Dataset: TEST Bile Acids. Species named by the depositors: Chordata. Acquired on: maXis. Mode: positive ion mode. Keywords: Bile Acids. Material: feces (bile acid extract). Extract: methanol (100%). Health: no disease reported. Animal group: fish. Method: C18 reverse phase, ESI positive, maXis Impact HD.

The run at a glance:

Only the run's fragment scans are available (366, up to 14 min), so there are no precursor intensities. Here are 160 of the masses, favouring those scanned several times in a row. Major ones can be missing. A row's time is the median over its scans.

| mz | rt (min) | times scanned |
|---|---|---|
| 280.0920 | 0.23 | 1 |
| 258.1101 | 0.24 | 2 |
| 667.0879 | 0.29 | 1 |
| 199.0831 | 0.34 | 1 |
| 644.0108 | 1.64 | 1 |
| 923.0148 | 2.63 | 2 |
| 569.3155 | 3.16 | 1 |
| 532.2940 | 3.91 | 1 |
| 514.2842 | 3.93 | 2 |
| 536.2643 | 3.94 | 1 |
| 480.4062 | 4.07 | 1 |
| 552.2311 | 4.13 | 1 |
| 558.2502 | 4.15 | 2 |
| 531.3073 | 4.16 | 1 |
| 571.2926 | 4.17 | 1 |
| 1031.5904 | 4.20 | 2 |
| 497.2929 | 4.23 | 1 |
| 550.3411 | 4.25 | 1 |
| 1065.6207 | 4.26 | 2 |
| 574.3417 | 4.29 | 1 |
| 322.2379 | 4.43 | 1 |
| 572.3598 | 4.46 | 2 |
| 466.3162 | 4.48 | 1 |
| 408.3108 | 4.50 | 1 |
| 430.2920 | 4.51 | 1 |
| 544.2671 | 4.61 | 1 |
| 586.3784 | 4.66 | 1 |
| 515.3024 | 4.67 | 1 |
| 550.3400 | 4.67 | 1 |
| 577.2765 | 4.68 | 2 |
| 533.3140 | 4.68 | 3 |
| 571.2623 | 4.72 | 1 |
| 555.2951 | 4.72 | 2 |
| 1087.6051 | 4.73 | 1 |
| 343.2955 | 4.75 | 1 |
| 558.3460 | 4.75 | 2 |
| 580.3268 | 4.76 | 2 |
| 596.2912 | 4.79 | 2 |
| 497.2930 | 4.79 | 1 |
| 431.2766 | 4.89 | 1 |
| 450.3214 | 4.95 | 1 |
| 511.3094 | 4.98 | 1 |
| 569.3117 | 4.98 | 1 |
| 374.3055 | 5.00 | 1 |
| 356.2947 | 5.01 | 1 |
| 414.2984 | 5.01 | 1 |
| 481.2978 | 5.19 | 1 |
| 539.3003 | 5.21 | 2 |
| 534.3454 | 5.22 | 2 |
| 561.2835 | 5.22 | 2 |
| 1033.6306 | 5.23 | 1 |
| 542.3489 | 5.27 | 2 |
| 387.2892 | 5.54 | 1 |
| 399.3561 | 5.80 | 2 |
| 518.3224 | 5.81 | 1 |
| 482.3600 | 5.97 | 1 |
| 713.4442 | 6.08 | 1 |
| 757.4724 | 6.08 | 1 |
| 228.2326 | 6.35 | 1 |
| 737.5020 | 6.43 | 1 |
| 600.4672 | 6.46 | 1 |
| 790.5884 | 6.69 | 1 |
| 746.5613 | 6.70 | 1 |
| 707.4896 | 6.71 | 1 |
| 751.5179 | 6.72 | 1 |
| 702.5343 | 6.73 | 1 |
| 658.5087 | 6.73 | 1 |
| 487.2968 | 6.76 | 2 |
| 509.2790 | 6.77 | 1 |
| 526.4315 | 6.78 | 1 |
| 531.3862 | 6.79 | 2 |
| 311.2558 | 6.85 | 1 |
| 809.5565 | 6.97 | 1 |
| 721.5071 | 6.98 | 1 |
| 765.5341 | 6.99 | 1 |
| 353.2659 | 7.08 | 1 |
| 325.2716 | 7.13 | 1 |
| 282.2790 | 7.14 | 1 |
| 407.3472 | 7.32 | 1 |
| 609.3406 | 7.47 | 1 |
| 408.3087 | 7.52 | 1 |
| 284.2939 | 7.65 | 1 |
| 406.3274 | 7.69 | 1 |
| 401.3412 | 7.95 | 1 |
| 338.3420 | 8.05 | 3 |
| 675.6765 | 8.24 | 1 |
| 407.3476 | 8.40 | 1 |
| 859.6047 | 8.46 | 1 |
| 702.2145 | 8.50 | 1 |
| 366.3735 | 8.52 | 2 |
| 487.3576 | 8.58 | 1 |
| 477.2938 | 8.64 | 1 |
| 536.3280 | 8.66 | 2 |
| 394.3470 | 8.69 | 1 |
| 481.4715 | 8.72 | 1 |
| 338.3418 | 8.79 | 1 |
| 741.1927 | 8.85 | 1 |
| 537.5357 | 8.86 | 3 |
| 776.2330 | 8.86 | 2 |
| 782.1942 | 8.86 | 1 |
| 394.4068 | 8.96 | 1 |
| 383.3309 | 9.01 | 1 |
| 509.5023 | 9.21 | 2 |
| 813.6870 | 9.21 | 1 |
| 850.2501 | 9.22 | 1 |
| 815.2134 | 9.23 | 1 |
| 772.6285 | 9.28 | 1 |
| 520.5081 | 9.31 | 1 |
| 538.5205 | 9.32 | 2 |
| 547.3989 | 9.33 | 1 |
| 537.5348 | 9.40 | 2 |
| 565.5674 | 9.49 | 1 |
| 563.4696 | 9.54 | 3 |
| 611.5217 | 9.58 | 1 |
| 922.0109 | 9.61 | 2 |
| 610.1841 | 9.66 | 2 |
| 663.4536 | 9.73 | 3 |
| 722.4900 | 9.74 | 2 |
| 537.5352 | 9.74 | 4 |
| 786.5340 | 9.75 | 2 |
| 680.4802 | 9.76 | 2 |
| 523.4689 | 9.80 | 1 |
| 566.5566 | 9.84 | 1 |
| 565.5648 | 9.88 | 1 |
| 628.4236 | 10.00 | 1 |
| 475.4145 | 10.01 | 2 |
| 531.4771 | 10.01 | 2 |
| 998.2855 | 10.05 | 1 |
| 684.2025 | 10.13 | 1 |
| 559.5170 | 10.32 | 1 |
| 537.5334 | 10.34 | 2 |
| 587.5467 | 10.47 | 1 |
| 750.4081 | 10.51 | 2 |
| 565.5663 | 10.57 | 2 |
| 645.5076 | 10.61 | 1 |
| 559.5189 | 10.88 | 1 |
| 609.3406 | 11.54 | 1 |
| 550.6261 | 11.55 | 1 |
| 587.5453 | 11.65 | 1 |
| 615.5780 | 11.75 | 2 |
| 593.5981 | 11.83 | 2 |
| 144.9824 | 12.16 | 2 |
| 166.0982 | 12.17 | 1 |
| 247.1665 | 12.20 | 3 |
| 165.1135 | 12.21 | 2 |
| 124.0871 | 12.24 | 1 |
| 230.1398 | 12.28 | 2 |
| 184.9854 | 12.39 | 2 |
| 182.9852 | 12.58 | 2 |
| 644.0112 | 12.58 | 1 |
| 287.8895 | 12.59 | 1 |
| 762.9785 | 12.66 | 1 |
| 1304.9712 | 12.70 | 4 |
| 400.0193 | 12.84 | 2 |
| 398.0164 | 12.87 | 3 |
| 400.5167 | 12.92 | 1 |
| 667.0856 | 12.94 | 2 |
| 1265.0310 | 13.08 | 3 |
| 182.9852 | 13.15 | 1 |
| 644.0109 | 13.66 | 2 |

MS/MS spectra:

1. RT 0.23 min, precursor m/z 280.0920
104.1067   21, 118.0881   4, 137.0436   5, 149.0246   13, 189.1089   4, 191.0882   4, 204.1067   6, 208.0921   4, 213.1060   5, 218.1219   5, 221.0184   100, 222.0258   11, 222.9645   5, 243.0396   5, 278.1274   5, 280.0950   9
[M+Na]+ of C8H20NO6P; best candidate, uncertain: Glycero-3-phosphocholine, C[N+](C)(C)CCOP(=O)([O-])OCC(O)CO. Confidence 0.64.
Annotated peaks:
  104.1067: C5H14NO+
  221.0184: C5H11NaO6P+ loss of C3H9N
  280.0950: C8H20NNaO6P+ (precursor)
Possible structures for C8H20NO6P [M+Na]+ (probability):
  Glycero-3-phosphocholine, C[N+](C)(C)CCOP(=O)([O-])OCC(O)CO, p=0.64
  beta-glycerylphosphocholine, C[N+](C)(C)CCOP(=O)([O-])OC(CO)CO, p=0.11
  not listed, p=0.25

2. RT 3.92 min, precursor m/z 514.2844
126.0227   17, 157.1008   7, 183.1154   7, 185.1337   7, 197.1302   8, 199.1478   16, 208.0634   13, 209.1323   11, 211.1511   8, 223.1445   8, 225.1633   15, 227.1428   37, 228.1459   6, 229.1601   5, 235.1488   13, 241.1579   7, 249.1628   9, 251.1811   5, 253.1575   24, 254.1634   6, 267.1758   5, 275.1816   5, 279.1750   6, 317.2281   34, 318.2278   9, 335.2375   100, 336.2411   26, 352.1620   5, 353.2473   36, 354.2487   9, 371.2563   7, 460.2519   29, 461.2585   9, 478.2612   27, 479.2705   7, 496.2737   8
[M+H]+ of C26H43NO7S; best candidate, uncertain: 7-oxo-taurodeoxycholate, CC(CCC(=O)NCCS(=O)(=O)O)C1CCC2C3C(=O)CC4CC(O)CCC4(C)C3CC(O)C12C. Confidence 0.70.
Annotated peaks:
  126.0227: C2H8NO3S+
  157.1008: C12H13+
  199.1478: C15H19+
  208.0634: C7H14NO4S+
  209.1323: C16H17+
  211.1511: C13H23S+
  225.1633: C17H21+
  227.1428: C16H19O+
  235.1488: C18H19+
  241.1579: C17H21O+
  249.1628: C19H21+
  279.1750: C20H23O+
  318.2278: C16H32NO5+
  335.2375: C24H31O+
  353.2473: C24H33O2+
  460.2519: C26H38NO4S+ loss of 3 H2O
  461.2585: C23H41O7S+ loss of C3H3N
  478.2612: C26H40NO5S+ loss of 2 H2O
  496.2737: C26H42NO6S+ loss of H2O
Possible structures for C26H43NO7S [M+H]+ (probability):
  7-oxo-taurodeoxycholate, CC(CCC(=O)NCCS(=O)(=O)O)C1CCC2C3C(=O)CC4CC(O)CCC4(C)C3CC(O)C12C, p=0.70
  not listed, p=0.30

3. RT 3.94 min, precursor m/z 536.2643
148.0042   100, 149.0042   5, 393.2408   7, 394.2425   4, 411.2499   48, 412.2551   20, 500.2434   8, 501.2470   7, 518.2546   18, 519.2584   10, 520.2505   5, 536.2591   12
Appears at about the same time as scan 2, and the two masses fit one molecule, C26H43NO7S, as [M+H]+ there and [M+Na]+ here. Without that clue: [M+Na]+ of C26H43NO7S; a weak lead is CC(CCC(=O)NCCS(=O)(=O)O)C1CCC2C3C(O)CC4CC(O)CCC4(C)C3CC(=O)C12C or something close to it. Confidence 0.62.
Annotated peaks:
  148.0042: C2H7NNaO3S+
  149.0042: C6H6NaOS+
  394.2425: C22H36NO3S+
  411.2499: C24H36NaO4+
  518.2546: C26H41NNaO6S+ loss of H2O

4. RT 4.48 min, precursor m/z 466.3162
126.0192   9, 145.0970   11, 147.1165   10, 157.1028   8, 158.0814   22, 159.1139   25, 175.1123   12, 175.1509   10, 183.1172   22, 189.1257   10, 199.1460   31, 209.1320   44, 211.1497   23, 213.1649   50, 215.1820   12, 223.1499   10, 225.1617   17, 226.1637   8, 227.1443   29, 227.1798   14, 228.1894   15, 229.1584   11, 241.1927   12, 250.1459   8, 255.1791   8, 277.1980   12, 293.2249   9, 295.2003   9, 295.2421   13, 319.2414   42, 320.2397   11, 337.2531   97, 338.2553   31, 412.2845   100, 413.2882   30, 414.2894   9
Likely glycocholic acid, CC(CCC(=O)NCC(=O)O)C1CCC2C3C(O)CC4CC(O)CCC4(C)C3CC(O)C12C (C26H43NO6, [M+H]+). Confidence 0.77. Likely class: Steroids and steroid derivatives.
Annotated peaks:
  126.0192: C5H4NO3+
  147.1165: C11H15+
  158.0814: C7H12NO3+ (piece *C(C)CCC(=O)NCC(=O)O)
  175.1123: C12H15O+
  183.1172: C14H15+
  209.1320: C16H17+
  227.1798: C17H23+
  229.1584: C16H21O+
  319.2414: C24H31+
  337.2531: C24H33O+
  412.2845: C26H38NO3+ loss of 3 H2O
Possible structures for C26H43NO6 [M+H]+ (probability):
  glycocholic acid, CC(CCC(=O)NCC(=O)O)C1CCC2C3C(O)CC4CC(O)CCC4(C)C3CC(O)C12C, p=0.77
  not listed, p=0.23

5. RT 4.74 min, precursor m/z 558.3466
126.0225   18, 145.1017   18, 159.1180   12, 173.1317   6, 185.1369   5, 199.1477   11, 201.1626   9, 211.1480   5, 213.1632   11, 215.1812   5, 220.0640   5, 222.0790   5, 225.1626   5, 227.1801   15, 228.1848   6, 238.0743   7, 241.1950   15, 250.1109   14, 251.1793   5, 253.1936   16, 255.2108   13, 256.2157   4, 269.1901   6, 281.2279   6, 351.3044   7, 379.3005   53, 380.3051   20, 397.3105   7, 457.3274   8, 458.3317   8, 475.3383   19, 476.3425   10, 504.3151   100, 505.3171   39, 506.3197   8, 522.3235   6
[M+H]+ of C29H51NO7S; a weak lead is CC(CCCC(C)C1CCC2C3C(O)CC4CC(O)CCC4(C)C3CC(O)C12C)C(=O)NCCS(=O)(=O)O or something close to it. Confidence 0.51. Likely class: Steroids and steroid derivatives.
Annotated peaks:
  126.0225: C2H8NO3S+
  145.1017: C11H13+
  173.1317: C13H17+
  185.1369: C11H21S+
  199.1477: C15H19+
  211.1480: C16H19+
  213.1632: C16H21+
  220.0640: C8H14NO4S+
  222.0790: C8H16NO4S+
  227.1801: C17H23+
  238.0743: C8H16NO5S+
  241.1950: C18H25+
  250.1109: C10H20NO4S+
  251.1793: C19H23+
  255.2108: C19H27+
  269.1901: C19H25O+
  351.3044: C26H39+
  379.3005: C27H39O+
  397.3105: C27H41O2+
  458.3317: C25H48NO4S+
  476.3425: C25H50NO5S+ loss of C4H2O2
  504.3151: C29H46NO4S+ loss of 3 H2O
  522.3235: C29H48NO5S+ loss of 2 H2O
Possible structures for C29H51NO7S [M+H]+ (probability):
  CC(CCCC(C)C1CCC2C3C(O)CC4CC(O)CCC4(C)C3CC(O)C12C)C(=O)NCCS(=O)(=O)O, p=0.27
  CC(CCCC(C)C1C(O)CC2C3C(O)CC4CC(O)CCC4(C)C3CCC21C)C(=O)NCCS(=O)(=O)O (in silico), p=0.06
  CC(CCCC(C)C1CCC2C3C(O)CC4CC(O)CC(O)C4(C)C3CCC12C)C(=O)NCCS(=O)(=O)O, p=0.05
  not listed, p=0.62

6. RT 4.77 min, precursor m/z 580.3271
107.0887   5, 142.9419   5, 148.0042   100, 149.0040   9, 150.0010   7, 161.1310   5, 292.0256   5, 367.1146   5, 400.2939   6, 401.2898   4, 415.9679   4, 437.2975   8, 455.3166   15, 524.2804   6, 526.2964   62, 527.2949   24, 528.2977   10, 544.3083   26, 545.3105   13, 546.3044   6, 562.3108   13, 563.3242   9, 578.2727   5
Elutes with scan 5, and together they fit one molecule, C29H51NO7S, as [M+H]+ there and [M+Na]+ here. So this ion is probably C29H51NNaO7S+.
Annotated peaks:
  148.0042: C2H7NNaO3S+
  149.0040: C6H6NaOS+

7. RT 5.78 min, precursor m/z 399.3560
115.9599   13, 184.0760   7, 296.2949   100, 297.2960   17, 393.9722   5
[M+H]+ of C23H46N2O3; probably pendecamaine, CCCCCCCCCCCCCCCC(=O)NCCC[N+](C)(C)CC(=O)[O-] or a near isomer. Confidence 0.70.
Annotated peaks:
  296.2949: C19H38NO+

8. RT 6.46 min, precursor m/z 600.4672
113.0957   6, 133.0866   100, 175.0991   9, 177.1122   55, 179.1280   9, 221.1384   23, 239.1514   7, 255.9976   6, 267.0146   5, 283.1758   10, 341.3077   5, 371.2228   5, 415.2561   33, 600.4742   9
[M+NH4]+ of C30H62O10; a weak lead is Polidocanol, CCCCCCCCCCCCOCCOCCOCCOCCOCCOCCOCCOCCOCCO or something close to it. Confidence 0.68. Likely class: Organooxygen compounds.
Annotated peaks:
  113.0957: C7H13O+
  133.0866: C6H13O3+
  177.1122: C8H17O4+
  179.1280: C8H19O4+
  221.1384: C10H21O5+
  283.1758: C12H27O7+
  600.4742: C30H66NO10+ (precursor)

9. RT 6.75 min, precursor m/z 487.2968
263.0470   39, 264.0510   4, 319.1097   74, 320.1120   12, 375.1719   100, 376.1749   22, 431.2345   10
[M+H]+ of C29H43O4P; best candidate, uncertain: CC(C)(C)c1cc2c(c(C(C)(C)C)c1)OP(=O)(O)Oc1c(cc(C(C)(C)C)cc1C(C)(C)C)C2. Confidence 0.53. Likely class: Organic phosphoric acids and derivatives.
Annotated peaks:
  263.0470: C13H12O4P+
  319.1097: C17H20O4P+
  375.1719: C21H28O4P+
  431.2345: C25H36O4P+ loss of C4H8
Possible structures for C29H43O4P [M+H]+ (probability):
  CC(C)(C)c1cc2c(c(C(C)(C)C)c1)OP(=O)(O)Oc1c(cc(C(C)(C)C)cc1C(C)(C)C)C2, p=0.53
  CC(C)(C)c1ccc2c(C(C)(C)C)c1Cc1c(C(C)(C)C)ccc(c1C(C)(C)C)OP(=O)(O)O2, p=0.04
  COP1(=O)Oc2c(cc(C(C)(C)C)cc2C(C)(C)C)-c2cc(C(C)(C)C)cc(C(C)(C)C)c2O1, p=0.04
  CC(C)(C)c1cc2c(c(C(C)(C)C)c1)Cc1c(cc(C(C)(C)C)cc1C(C)(C)C)OP(=O)(O)O2, p=0.04
  not listed, p=0.35

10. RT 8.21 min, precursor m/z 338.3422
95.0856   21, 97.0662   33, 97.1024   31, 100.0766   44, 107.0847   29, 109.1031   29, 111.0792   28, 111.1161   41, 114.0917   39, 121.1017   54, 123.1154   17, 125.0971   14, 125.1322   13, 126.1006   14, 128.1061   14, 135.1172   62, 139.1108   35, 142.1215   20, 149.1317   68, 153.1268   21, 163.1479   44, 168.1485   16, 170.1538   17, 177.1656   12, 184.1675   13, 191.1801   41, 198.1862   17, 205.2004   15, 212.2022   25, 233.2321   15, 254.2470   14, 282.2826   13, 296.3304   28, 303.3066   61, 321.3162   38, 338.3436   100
C22H44NO+; most likely C22H43NO as [M+H]+. No structure assigned. A better scan would help confirm this. Confidence 0.92.
Annotated peaks:
  95.0856: C7H11+
  100.0766: C5H10NO+
  107.0847: C8H11+
  111.1161: C8H15+
  114.0917: C6H12NO+
  121.1017: C9H13+
  125.0971: C8H13O+
  125.1322: C9H17+
  128.1061: C7H14NO+
  135.1172: C10H15+
  149.1317: C11H17+
  153.1268: C10H17O+
  163.1479: C12H19+
  170.1538: C10H20NO+
  198.1862: C12H24NO+
  254.2470: C16H32NO+ loss of C6H12
  296.3304: C20H42N+ loss of C2H2O
  321.3162: C22H41O+ loss of NH3
  338.3436: C22H44NO+ (precursor)

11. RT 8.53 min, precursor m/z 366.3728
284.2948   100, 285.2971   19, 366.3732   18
[M+H]+ of C24H47NO; probably N-cyclohexyloctadecanamide, CCCCCCCCCCCCCCCCCC(=O)NC1CCCCC1 or a near isomer. Confidence 0.78. Likely class: Fatty Acyls.
Annotated peaks:
  284.2948: C18H38NO+ loss of C6H10
  366.3732: C24H48NO+ (precursor)

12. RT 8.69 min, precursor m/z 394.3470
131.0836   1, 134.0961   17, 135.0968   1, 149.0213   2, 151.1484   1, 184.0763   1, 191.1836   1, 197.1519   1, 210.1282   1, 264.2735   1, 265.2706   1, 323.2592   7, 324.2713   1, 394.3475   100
[M+H]+ of C28H43N; best candidate, uncertain: DODPA, CC(C)(C)CC(C)(C)c1ccc(Nc2ccc(C(C)(C)CC(C)(C)C)cc2)cc1. Confidence 0.66. Likely class: Benzene and substituted derivatives. A better scan would help confirm this.
Annotated peaks:
  134.0961: C9H12N+
  151.1484: C11H19+
  210.1282: C15H16N+
  394.3475: C28H44N+ (precursor)
Possible structures for C28H43N [M+H]+ (probability):
  DODPA, CC(C)(C)CC(C)(C)c1ccc(Nc2ccc(C(C)(C)CC(C)(C)C)cc2)cc1, p=0.66
  CCCCCC(C)(C)c1ccc(Nc2ccc(C(C)(C)CCCCC)cc2)cc1, p=0.11
  CCC(C)(C)C(C)(C)c1ccc(Nc2ccc(C(C)(C)C(C)(C)CC)cc2)cc1, p=0.04
  not listed, p=0.19

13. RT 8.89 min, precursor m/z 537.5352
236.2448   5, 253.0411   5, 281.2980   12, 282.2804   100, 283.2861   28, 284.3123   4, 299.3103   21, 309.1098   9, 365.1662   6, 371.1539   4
C34H69N2O2+; most likely C34H68N2O2 as [M+H]+. No structure assigned. A better scan would help confirm this. Confidence 0.92.
Annotated peaks:
  282.2804: C18H36NO+
Possible structures for C34H68N2O2 [M+H]+ (probability):
  N-[2-(hexadecanoylamino)ethyl]hexadecanamide, CCCCCCCCCCCCCCCC(=O)NCCNC(=O)CCCCCCCCCCCCCCC, p=0.41
  2-hexyl-N-[2-(2-hexyldecanoylamino)ethyl]decanamide, CCCCCCCCC(CCCCCC)C(=O)NCCNC(=O)C(CCCCCC)CCCCCCCC, p=0.04
  not listed, p=0.55

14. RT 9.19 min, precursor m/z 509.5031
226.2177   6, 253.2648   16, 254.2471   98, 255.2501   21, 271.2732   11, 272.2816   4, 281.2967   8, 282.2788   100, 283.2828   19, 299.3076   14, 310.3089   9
[M+H]+ of C32H64N2O2; a weak lead is N-[2-(tetradecanoylamino)ethyl]hexadecanamide, CCCCCCCCCCCCCCCC(=O)NCCNC(=O)CCCCCCCCCCCCC or something close to it. Confidence 0.50. Likely class: Fatty Acyls.
Annotated peaks:
  253.2648: C16H33N2+
  254.2471: C16H32NO+
  282.2788: C18H36NO+

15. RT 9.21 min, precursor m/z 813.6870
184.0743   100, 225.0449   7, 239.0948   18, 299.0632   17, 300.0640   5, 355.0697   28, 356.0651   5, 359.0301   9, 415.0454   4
SM 42:2;O2, C47H93N2O6P, [M+H]+; sphingomyelin by its class-specific fragments.
Annotated peaks:
  184.0743: C5H15NO4P+

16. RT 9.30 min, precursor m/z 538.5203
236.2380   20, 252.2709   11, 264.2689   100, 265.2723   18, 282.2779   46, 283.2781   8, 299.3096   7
Fragments are those of a ceramide. Mass fits Cer 18:1;O2/16:0, C34H67NO3, as [M+H]+.
Annotated peaks:
  236.2380: C16H30N+
  264.2689: C18H34N+

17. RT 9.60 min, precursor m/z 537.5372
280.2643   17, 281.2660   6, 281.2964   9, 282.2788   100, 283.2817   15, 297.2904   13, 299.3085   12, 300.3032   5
C34H69N2O2+; most likely C34H68N2O2 as [M+H]+. No structure assigned. Confidence 0.80.
Annotated peaks:
  280.2643: C18H34NO+
  281.2964: C18H37N2+
  282.2788: C18H36NO+
  297.2904: C18H37N2O+
Possible structures for C34H68N2O2 [M+H]+ (probability):
  N-[2-(hexadecanoylamino)ethyl]hexadecanamide, CCCCCCCCCCCCCCCC(=O)NCCNC(=O)CCCCCCCCCCCCCCC, p=0.50
  not listed, p=0.50

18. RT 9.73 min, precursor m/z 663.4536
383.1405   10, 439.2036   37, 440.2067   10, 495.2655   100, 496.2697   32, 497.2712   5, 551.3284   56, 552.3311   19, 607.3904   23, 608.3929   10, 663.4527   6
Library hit: Tris(2,4-di-tert-butylphenyl)phosphate; C42H63O4P; [M+H]+; c1(C(C)(C)C)ccc(OP(=O)(Oc2ccc(C(C)(C)C)cc2C(C)(C)C)Oc2ccc(C(C)(C)C)cc2C(C)(C)C)c(C(C)(C)C)c1. Belongs to Organic acids and derivatives / Organic phosphoric acids and derivatives.
Annotated peaks:
  383.1405: C22H24O4P+
  439.2036: C26H32O4P+
  495.2655: C30H40O4P+
  551.3284: C34H48O4P+
  607.3904: C38H56O4P+ loss of C4H8
  663.4527: C42H64O4P+ (precursor)

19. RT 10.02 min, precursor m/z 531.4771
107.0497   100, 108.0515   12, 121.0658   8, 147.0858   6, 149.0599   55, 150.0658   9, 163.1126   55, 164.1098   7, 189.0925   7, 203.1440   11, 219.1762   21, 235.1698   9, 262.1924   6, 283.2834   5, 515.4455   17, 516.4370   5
[M+H]+ of C35H62O3; probably Irganox 1076, CCCCCCCCCCCCCCCCCCOC(=O)CCc1cc(C(C)(C)C)c(O)c(C(C)(C)C)c1 or a near isomer. Confidence 0.79. Likely class: Fatty Acyls.
Annotated peaks:
  107.0497: C7H7O+
  121.0658: C8H9O+
  149.0599: C9H9O2+
  163.1126: C11H15O+
  203.1440: C14H19O+
  235.1698: C15H23O2+
  515.4455: C34H59O3+ loss of CH4

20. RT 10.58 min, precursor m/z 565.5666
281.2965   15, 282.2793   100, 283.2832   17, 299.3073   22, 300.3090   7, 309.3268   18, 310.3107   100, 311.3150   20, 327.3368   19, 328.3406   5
[M+H]+ of C36H72N2O2; probably N-[2-(hexadecanoylamino)ethyl]octadecanamide, CCCCCCCCCCCCCCCCCC(=O)NCCNC(=O)CCCCCCCCCCCCCCC or a near isomer. Confidence 0.73. Likely class: Fatty Acyls.
Annotated peaks:
  281.2965: C18H37N2+
  282.2793: C18H36NO+
  309.3268: C20H41N2+
  310.3107: C20H40NO+
  327.3368: C20H43N2O+

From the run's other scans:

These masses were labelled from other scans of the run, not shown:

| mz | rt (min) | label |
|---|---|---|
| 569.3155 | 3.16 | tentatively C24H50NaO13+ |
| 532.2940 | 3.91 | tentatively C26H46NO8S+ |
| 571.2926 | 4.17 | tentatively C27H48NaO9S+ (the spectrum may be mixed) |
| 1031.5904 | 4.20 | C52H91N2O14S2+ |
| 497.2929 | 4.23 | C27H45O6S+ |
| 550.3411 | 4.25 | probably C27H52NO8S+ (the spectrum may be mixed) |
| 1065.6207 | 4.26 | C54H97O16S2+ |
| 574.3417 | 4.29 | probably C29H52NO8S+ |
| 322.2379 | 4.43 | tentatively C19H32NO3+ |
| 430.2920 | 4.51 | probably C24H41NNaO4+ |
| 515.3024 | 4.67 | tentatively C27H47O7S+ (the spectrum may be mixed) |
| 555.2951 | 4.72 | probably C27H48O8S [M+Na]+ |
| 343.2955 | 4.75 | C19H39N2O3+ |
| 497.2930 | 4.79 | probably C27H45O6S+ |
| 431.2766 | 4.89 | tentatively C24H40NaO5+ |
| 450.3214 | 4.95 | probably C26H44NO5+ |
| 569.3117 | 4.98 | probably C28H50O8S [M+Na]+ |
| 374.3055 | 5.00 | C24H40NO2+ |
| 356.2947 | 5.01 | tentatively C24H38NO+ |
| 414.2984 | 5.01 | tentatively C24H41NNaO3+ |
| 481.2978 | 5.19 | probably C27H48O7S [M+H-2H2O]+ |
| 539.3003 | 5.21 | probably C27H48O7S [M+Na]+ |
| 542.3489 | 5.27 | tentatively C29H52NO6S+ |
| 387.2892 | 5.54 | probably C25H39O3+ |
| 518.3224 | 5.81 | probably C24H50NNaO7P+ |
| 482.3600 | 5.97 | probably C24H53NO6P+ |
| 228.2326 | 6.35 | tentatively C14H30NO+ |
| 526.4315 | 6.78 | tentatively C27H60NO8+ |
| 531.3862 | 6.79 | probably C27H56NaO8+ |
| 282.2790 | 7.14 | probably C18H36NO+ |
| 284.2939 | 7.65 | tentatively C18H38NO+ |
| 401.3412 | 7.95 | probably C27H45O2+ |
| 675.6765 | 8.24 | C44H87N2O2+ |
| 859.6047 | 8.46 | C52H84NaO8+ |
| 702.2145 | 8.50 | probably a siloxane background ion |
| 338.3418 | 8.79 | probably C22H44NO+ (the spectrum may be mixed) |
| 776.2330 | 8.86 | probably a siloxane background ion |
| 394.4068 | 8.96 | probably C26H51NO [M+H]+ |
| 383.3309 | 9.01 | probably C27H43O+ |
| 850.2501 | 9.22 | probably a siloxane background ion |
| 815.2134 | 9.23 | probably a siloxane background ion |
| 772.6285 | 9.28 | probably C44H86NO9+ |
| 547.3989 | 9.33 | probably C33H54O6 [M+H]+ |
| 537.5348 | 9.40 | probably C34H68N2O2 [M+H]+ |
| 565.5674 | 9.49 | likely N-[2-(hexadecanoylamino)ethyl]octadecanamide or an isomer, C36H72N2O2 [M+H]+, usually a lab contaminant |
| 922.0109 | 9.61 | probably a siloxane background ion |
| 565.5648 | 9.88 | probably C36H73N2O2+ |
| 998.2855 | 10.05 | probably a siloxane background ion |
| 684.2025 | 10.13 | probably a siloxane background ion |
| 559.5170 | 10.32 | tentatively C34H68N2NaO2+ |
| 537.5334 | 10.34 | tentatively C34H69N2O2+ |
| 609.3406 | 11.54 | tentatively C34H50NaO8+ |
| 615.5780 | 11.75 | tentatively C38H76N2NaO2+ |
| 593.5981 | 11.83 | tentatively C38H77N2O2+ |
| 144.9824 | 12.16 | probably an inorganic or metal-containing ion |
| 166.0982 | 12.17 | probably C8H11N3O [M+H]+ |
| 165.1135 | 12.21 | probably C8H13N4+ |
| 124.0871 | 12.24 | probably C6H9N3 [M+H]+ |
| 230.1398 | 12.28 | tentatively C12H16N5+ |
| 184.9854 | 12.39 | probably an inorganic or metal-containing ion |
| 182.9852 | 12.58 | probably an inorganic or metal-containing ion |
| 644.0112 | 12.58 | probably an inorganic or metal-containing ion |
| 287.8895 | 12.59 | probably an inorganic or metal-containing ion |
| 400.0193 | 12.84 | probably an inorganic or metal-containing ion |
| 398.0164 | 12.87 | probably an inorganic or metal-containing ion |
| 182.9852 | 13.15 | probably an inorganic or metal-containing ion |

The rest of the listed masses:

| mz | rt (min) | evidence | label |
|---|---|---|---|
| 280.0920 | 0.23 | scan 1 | tentatively Glycero-3-phosphocholine, C8H20NO6P [M+Na]+ |
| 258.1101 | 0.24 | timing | probably [M+H]+ of the molecule that gives 280.0920 (tentatively Glycero-3-phosphocholine) |
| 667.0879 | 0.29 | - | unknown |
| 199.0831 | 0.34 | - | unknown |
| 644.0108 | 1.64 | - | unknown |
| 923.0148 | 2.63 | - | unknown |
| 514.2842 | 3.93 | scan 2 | tentatively 7-oxo-taurodeoxycholate, C26H43NO7S [M+H]+ |
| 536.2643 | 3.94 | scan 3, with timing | tentatively CC(CCC(=O)NCCS(=O)(=O)O)C1CCC2C3C(O)CC4CC(O)CCC4(C)C3CC(=O)C12C or an isomer, C26H43NO7S [M+Na]+, though it may just be [M+Na]+ of the molecule that gives 514.2842 (tentatively 7-oxo-taurodeoxycholate) |
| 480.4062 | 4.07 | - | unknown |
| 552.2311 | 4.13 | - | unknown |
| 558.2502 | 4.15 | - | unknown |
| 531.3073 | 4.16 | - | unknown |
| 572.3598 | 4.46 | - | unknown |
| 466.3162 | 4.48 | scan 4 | likely glycocholic acid, C26H43NO6 [M+H]+ |
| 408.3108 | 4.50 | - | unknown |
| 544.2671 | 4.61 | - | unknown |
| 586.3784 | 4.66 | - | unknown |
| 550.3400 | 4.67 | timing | probably [M+NH4]+ of the molecule that gives 555.2951 (C27H48O8S) |
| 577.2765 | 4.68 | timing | probably [M+2Na-H]+ of the molecule that gives 555.2951 (C27H48O8S) |
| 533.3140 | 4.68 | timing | probably [M+H]+ of the molecule that gives 555.2951 (C27H48O8S) |
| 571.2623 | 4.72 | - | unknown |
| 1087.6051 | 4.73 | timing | probably [2M+Na]+ of the molecule that gives 555.2951 (C27H48O8S) |
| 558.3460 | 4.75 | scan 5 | tentatively CC(CCCC(C)C1CCC2C3C(O)CC4CC(O)CCC4(C)C3CC(O)C12C)C(=O)NCCS(=O)(=O)O or an isomer, C29H51NO7S [M+H]+ |
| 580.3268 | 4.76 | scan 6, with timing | probably [M+Na]+ of the molecule that gives 558.3460 (C29H51NO7S) |
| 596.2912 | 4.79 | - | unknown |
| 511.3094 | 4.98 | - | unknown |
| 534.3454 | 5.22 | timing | probably [M+NH4]+ of the molecule that gives 539.3003 (C27H48O7S) |
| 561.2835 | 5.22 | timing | probably [M+2Na-H]+ of the molecule that gives 539.3003 (C27H48O7S) |
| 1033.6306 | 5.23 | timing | probably [2M+H]+ of the molecule that gives 481.2978 (C27H48O7S) |
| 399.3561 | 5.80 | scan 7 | likely pendecamaine or an isomer, C23H46N2O3 [M+H]+, usually a lab contaminant |
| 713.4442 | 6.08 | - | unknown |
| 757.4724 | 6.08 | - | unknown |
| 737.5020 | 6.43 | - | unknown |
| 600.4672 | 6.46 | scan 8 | tentatively Polidocanol or an isomer, C30H62O10 [M+NH4]+, usually a lab contaminant |
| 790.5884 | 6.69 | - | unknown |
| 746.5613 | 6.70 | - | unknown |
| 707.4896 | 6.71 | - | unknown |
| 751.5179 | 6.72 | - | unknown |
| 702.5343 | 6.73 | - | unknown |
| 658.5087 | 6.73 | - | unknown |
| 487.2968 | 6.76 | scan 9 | tentatively CC(C)(C)c1cc2c(c(C(C)(C)C)c1)OP(=O)(O)Oc1c(cc(C(C)(C)C)cc1C(C)(C)C)C2, C29H43O4P [M+H]+, usually a lab contaminant |
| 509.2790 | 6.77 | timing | probably [M+Na]+ of the molecule that gives 487.2968 (C29H43O4P), usually a lab contaminant |
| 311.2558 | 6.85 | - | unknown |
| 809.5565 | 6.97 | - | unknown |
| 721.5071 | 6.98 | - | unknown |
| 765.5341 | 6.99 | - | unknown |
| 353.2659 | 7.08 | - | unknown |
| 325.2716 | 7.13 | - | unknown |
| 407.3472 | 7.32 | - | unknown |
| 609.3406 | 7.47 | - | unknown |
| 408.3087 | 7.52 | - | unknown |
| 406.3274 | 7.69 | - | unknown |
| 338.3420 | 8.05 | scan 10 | probably C22H43NO [M+H]+ |
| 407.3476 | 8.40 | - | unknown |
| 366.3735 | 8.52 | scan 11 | likely N-cyclohexyloctadecanamide or an isomer, C24H47NO [M+H]+, usually a lab contaminant |
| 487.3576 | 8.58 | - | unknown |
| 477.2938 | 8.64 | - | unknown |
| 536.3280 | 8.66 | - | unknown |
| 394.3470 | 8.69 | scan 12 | tentatively DODPA, C28H43N [M+H]+, usually a lab contaminant |
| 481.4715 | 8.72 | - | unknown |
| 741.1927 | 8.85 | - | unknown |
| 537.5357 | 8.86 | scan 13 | probably C34H68N2O2 [M+H]+ |
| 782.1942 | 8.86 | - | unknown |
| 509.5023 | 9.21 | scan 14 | tentatively N-[2-(tetradecanoylamino)ethyl]hexadecanamide or an isomer, C32H64N2O2 [M+H]+, usually a lab contaminant |
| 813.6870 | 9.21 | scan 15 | SM 42:2;O2, C47H93N2O6P [M+H]+ |
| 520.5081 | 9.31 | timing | probably [M+H-H2O]+ of the molecule that gives 538.5205 (Cer 18:1;O2/16:0) |
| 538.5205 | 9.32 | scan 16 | Cer 18:1;O2/16:0, C34H67NO3 [M+H]+ |
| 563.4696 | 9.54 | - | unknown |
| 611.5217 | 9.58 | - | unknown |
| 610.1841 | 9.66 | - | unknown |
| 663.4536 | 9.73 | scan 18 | putatively Tris(2,4-di-tert-butylphenyl)phosphate, C42H63O4P [M+H]+, usually a lab contaminant |
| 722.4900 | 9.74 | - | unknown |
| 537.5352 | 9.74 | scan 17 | probably C34H68N2O2 [M+H]+ |
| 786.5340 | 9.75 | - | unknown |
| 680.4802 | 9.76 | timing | probably [M+NH4]+ of the molecule that gives 663.4536 (putatively Tris(2,4-di-tert-butylphenyl)phosphate), usually a lab contaminant |
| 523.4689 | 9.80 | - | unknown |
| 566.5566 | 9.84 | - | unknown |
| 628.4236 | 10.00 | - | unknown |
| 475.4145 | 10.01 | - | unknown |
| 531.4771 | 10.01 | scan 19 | likely Irganox 1076 or an isomer, C35H62O3 [M+H]+, usually a lab contaminant |
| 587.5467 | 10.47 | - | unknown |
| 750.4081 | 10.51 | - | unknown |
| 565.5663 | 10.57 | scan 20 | likely N-[2-(hexadecanoylamino)ethyl]octadecanamide or an isomer, C36H72N2O2 [M+H]+, usually a lab contaminant |
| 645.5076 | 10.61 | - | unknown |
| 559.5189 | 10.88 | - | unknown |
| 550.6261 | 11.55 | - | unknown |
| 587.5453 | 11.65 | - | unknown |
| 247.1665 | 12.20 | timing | probably [2M+H]+ of the molecule that gives 124.0871 (C6H9N3) |
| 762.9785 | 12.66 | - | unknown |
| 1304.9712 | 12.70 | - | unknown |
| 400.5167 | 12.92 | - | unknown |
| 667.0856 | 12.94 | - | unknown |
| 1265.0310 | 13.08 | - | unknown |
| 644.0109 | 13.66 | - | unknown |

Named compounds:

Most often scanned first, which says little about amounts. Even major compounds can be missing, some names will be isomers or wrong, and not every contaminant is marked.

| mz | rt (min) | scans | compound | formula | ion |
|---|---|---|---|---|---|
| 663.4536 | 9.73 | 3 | putatively Tris(2,4-di-tert-butylphenyl)phosphate, usually a lab contaminant | C42H63O4P | [M+H]+ |
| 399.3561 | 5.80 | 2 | likely pendecamaine or an isomer, usually a lab contaminant | C23H46N2O3 | [M+H]+ |
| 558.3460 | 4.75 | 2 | tentatively CC(CCCC(C)C1CCC2C3C(O)CC4CC(O)CCC4(C)C3CC(O)C12C)C(=O)NCCS(=O)(=O)O or an isomer | C29H51NO7S | [M+H]+ |
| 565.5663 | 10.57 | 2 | likely N-[2-(hexadecanoylamino)ethyl]octadecanamide or an isomer, usually a lab contaminant | C36H72N2O2 | [M+H]+ |
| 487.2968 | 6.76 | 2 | tentatively CC(C)(C)c1cc2c(c(C(C)(C)C)c1)OP(=O)(O)Oc1c(cc(C(C)(C)C)cc1C(C)(C)C)C2, usually a lab contaminant | C29H43O4P | [M+H]+ |
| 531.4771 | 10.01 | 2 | likely Irganox 1076 or an isomer, usually a lab contaminant | C35H62O3 | [M+H]+ |
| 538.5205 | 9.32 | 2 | Cer 18:1;O2/16:0 | C34H67NO3 | [M+H]+ |
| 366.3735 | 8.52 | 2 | likely N-cyclohexyloctadecanamide or an isomer, usually a lab contaminant | C24H47NO | [M+H]+ |
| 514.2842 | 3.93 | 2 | tentatively 7-oxo-taurodeoxycholate | C26H43NO7S | [M+H]+ |
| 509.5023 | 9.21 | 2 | tentatively N-[2-(tetradecanoylamino)ethyl]hexadecanamide or an isomer, usually a lab contaminant | C32H64N2O2 | [M+H]+ |
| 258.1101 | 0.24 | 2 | tentatively Glycero-3-phosphocholine | C8H20NO6P | probably [M+H]+ |
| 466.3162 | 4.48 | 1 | likely glycocholic acid | C26H43NO6 | [M+H]+ |
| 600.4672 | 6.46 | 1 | tentatively Polidocanol or an isomer, usually a lab contaminant | C30H62O10 | [M+NH4]+ |
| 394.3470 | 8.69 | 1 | tentatively DODPA, usually a lab contaminant | C28H43N | [M+H]+ |
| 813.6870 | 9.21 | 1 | SM 42:2;O2 | C47H93N2O6P | [M+H]+ |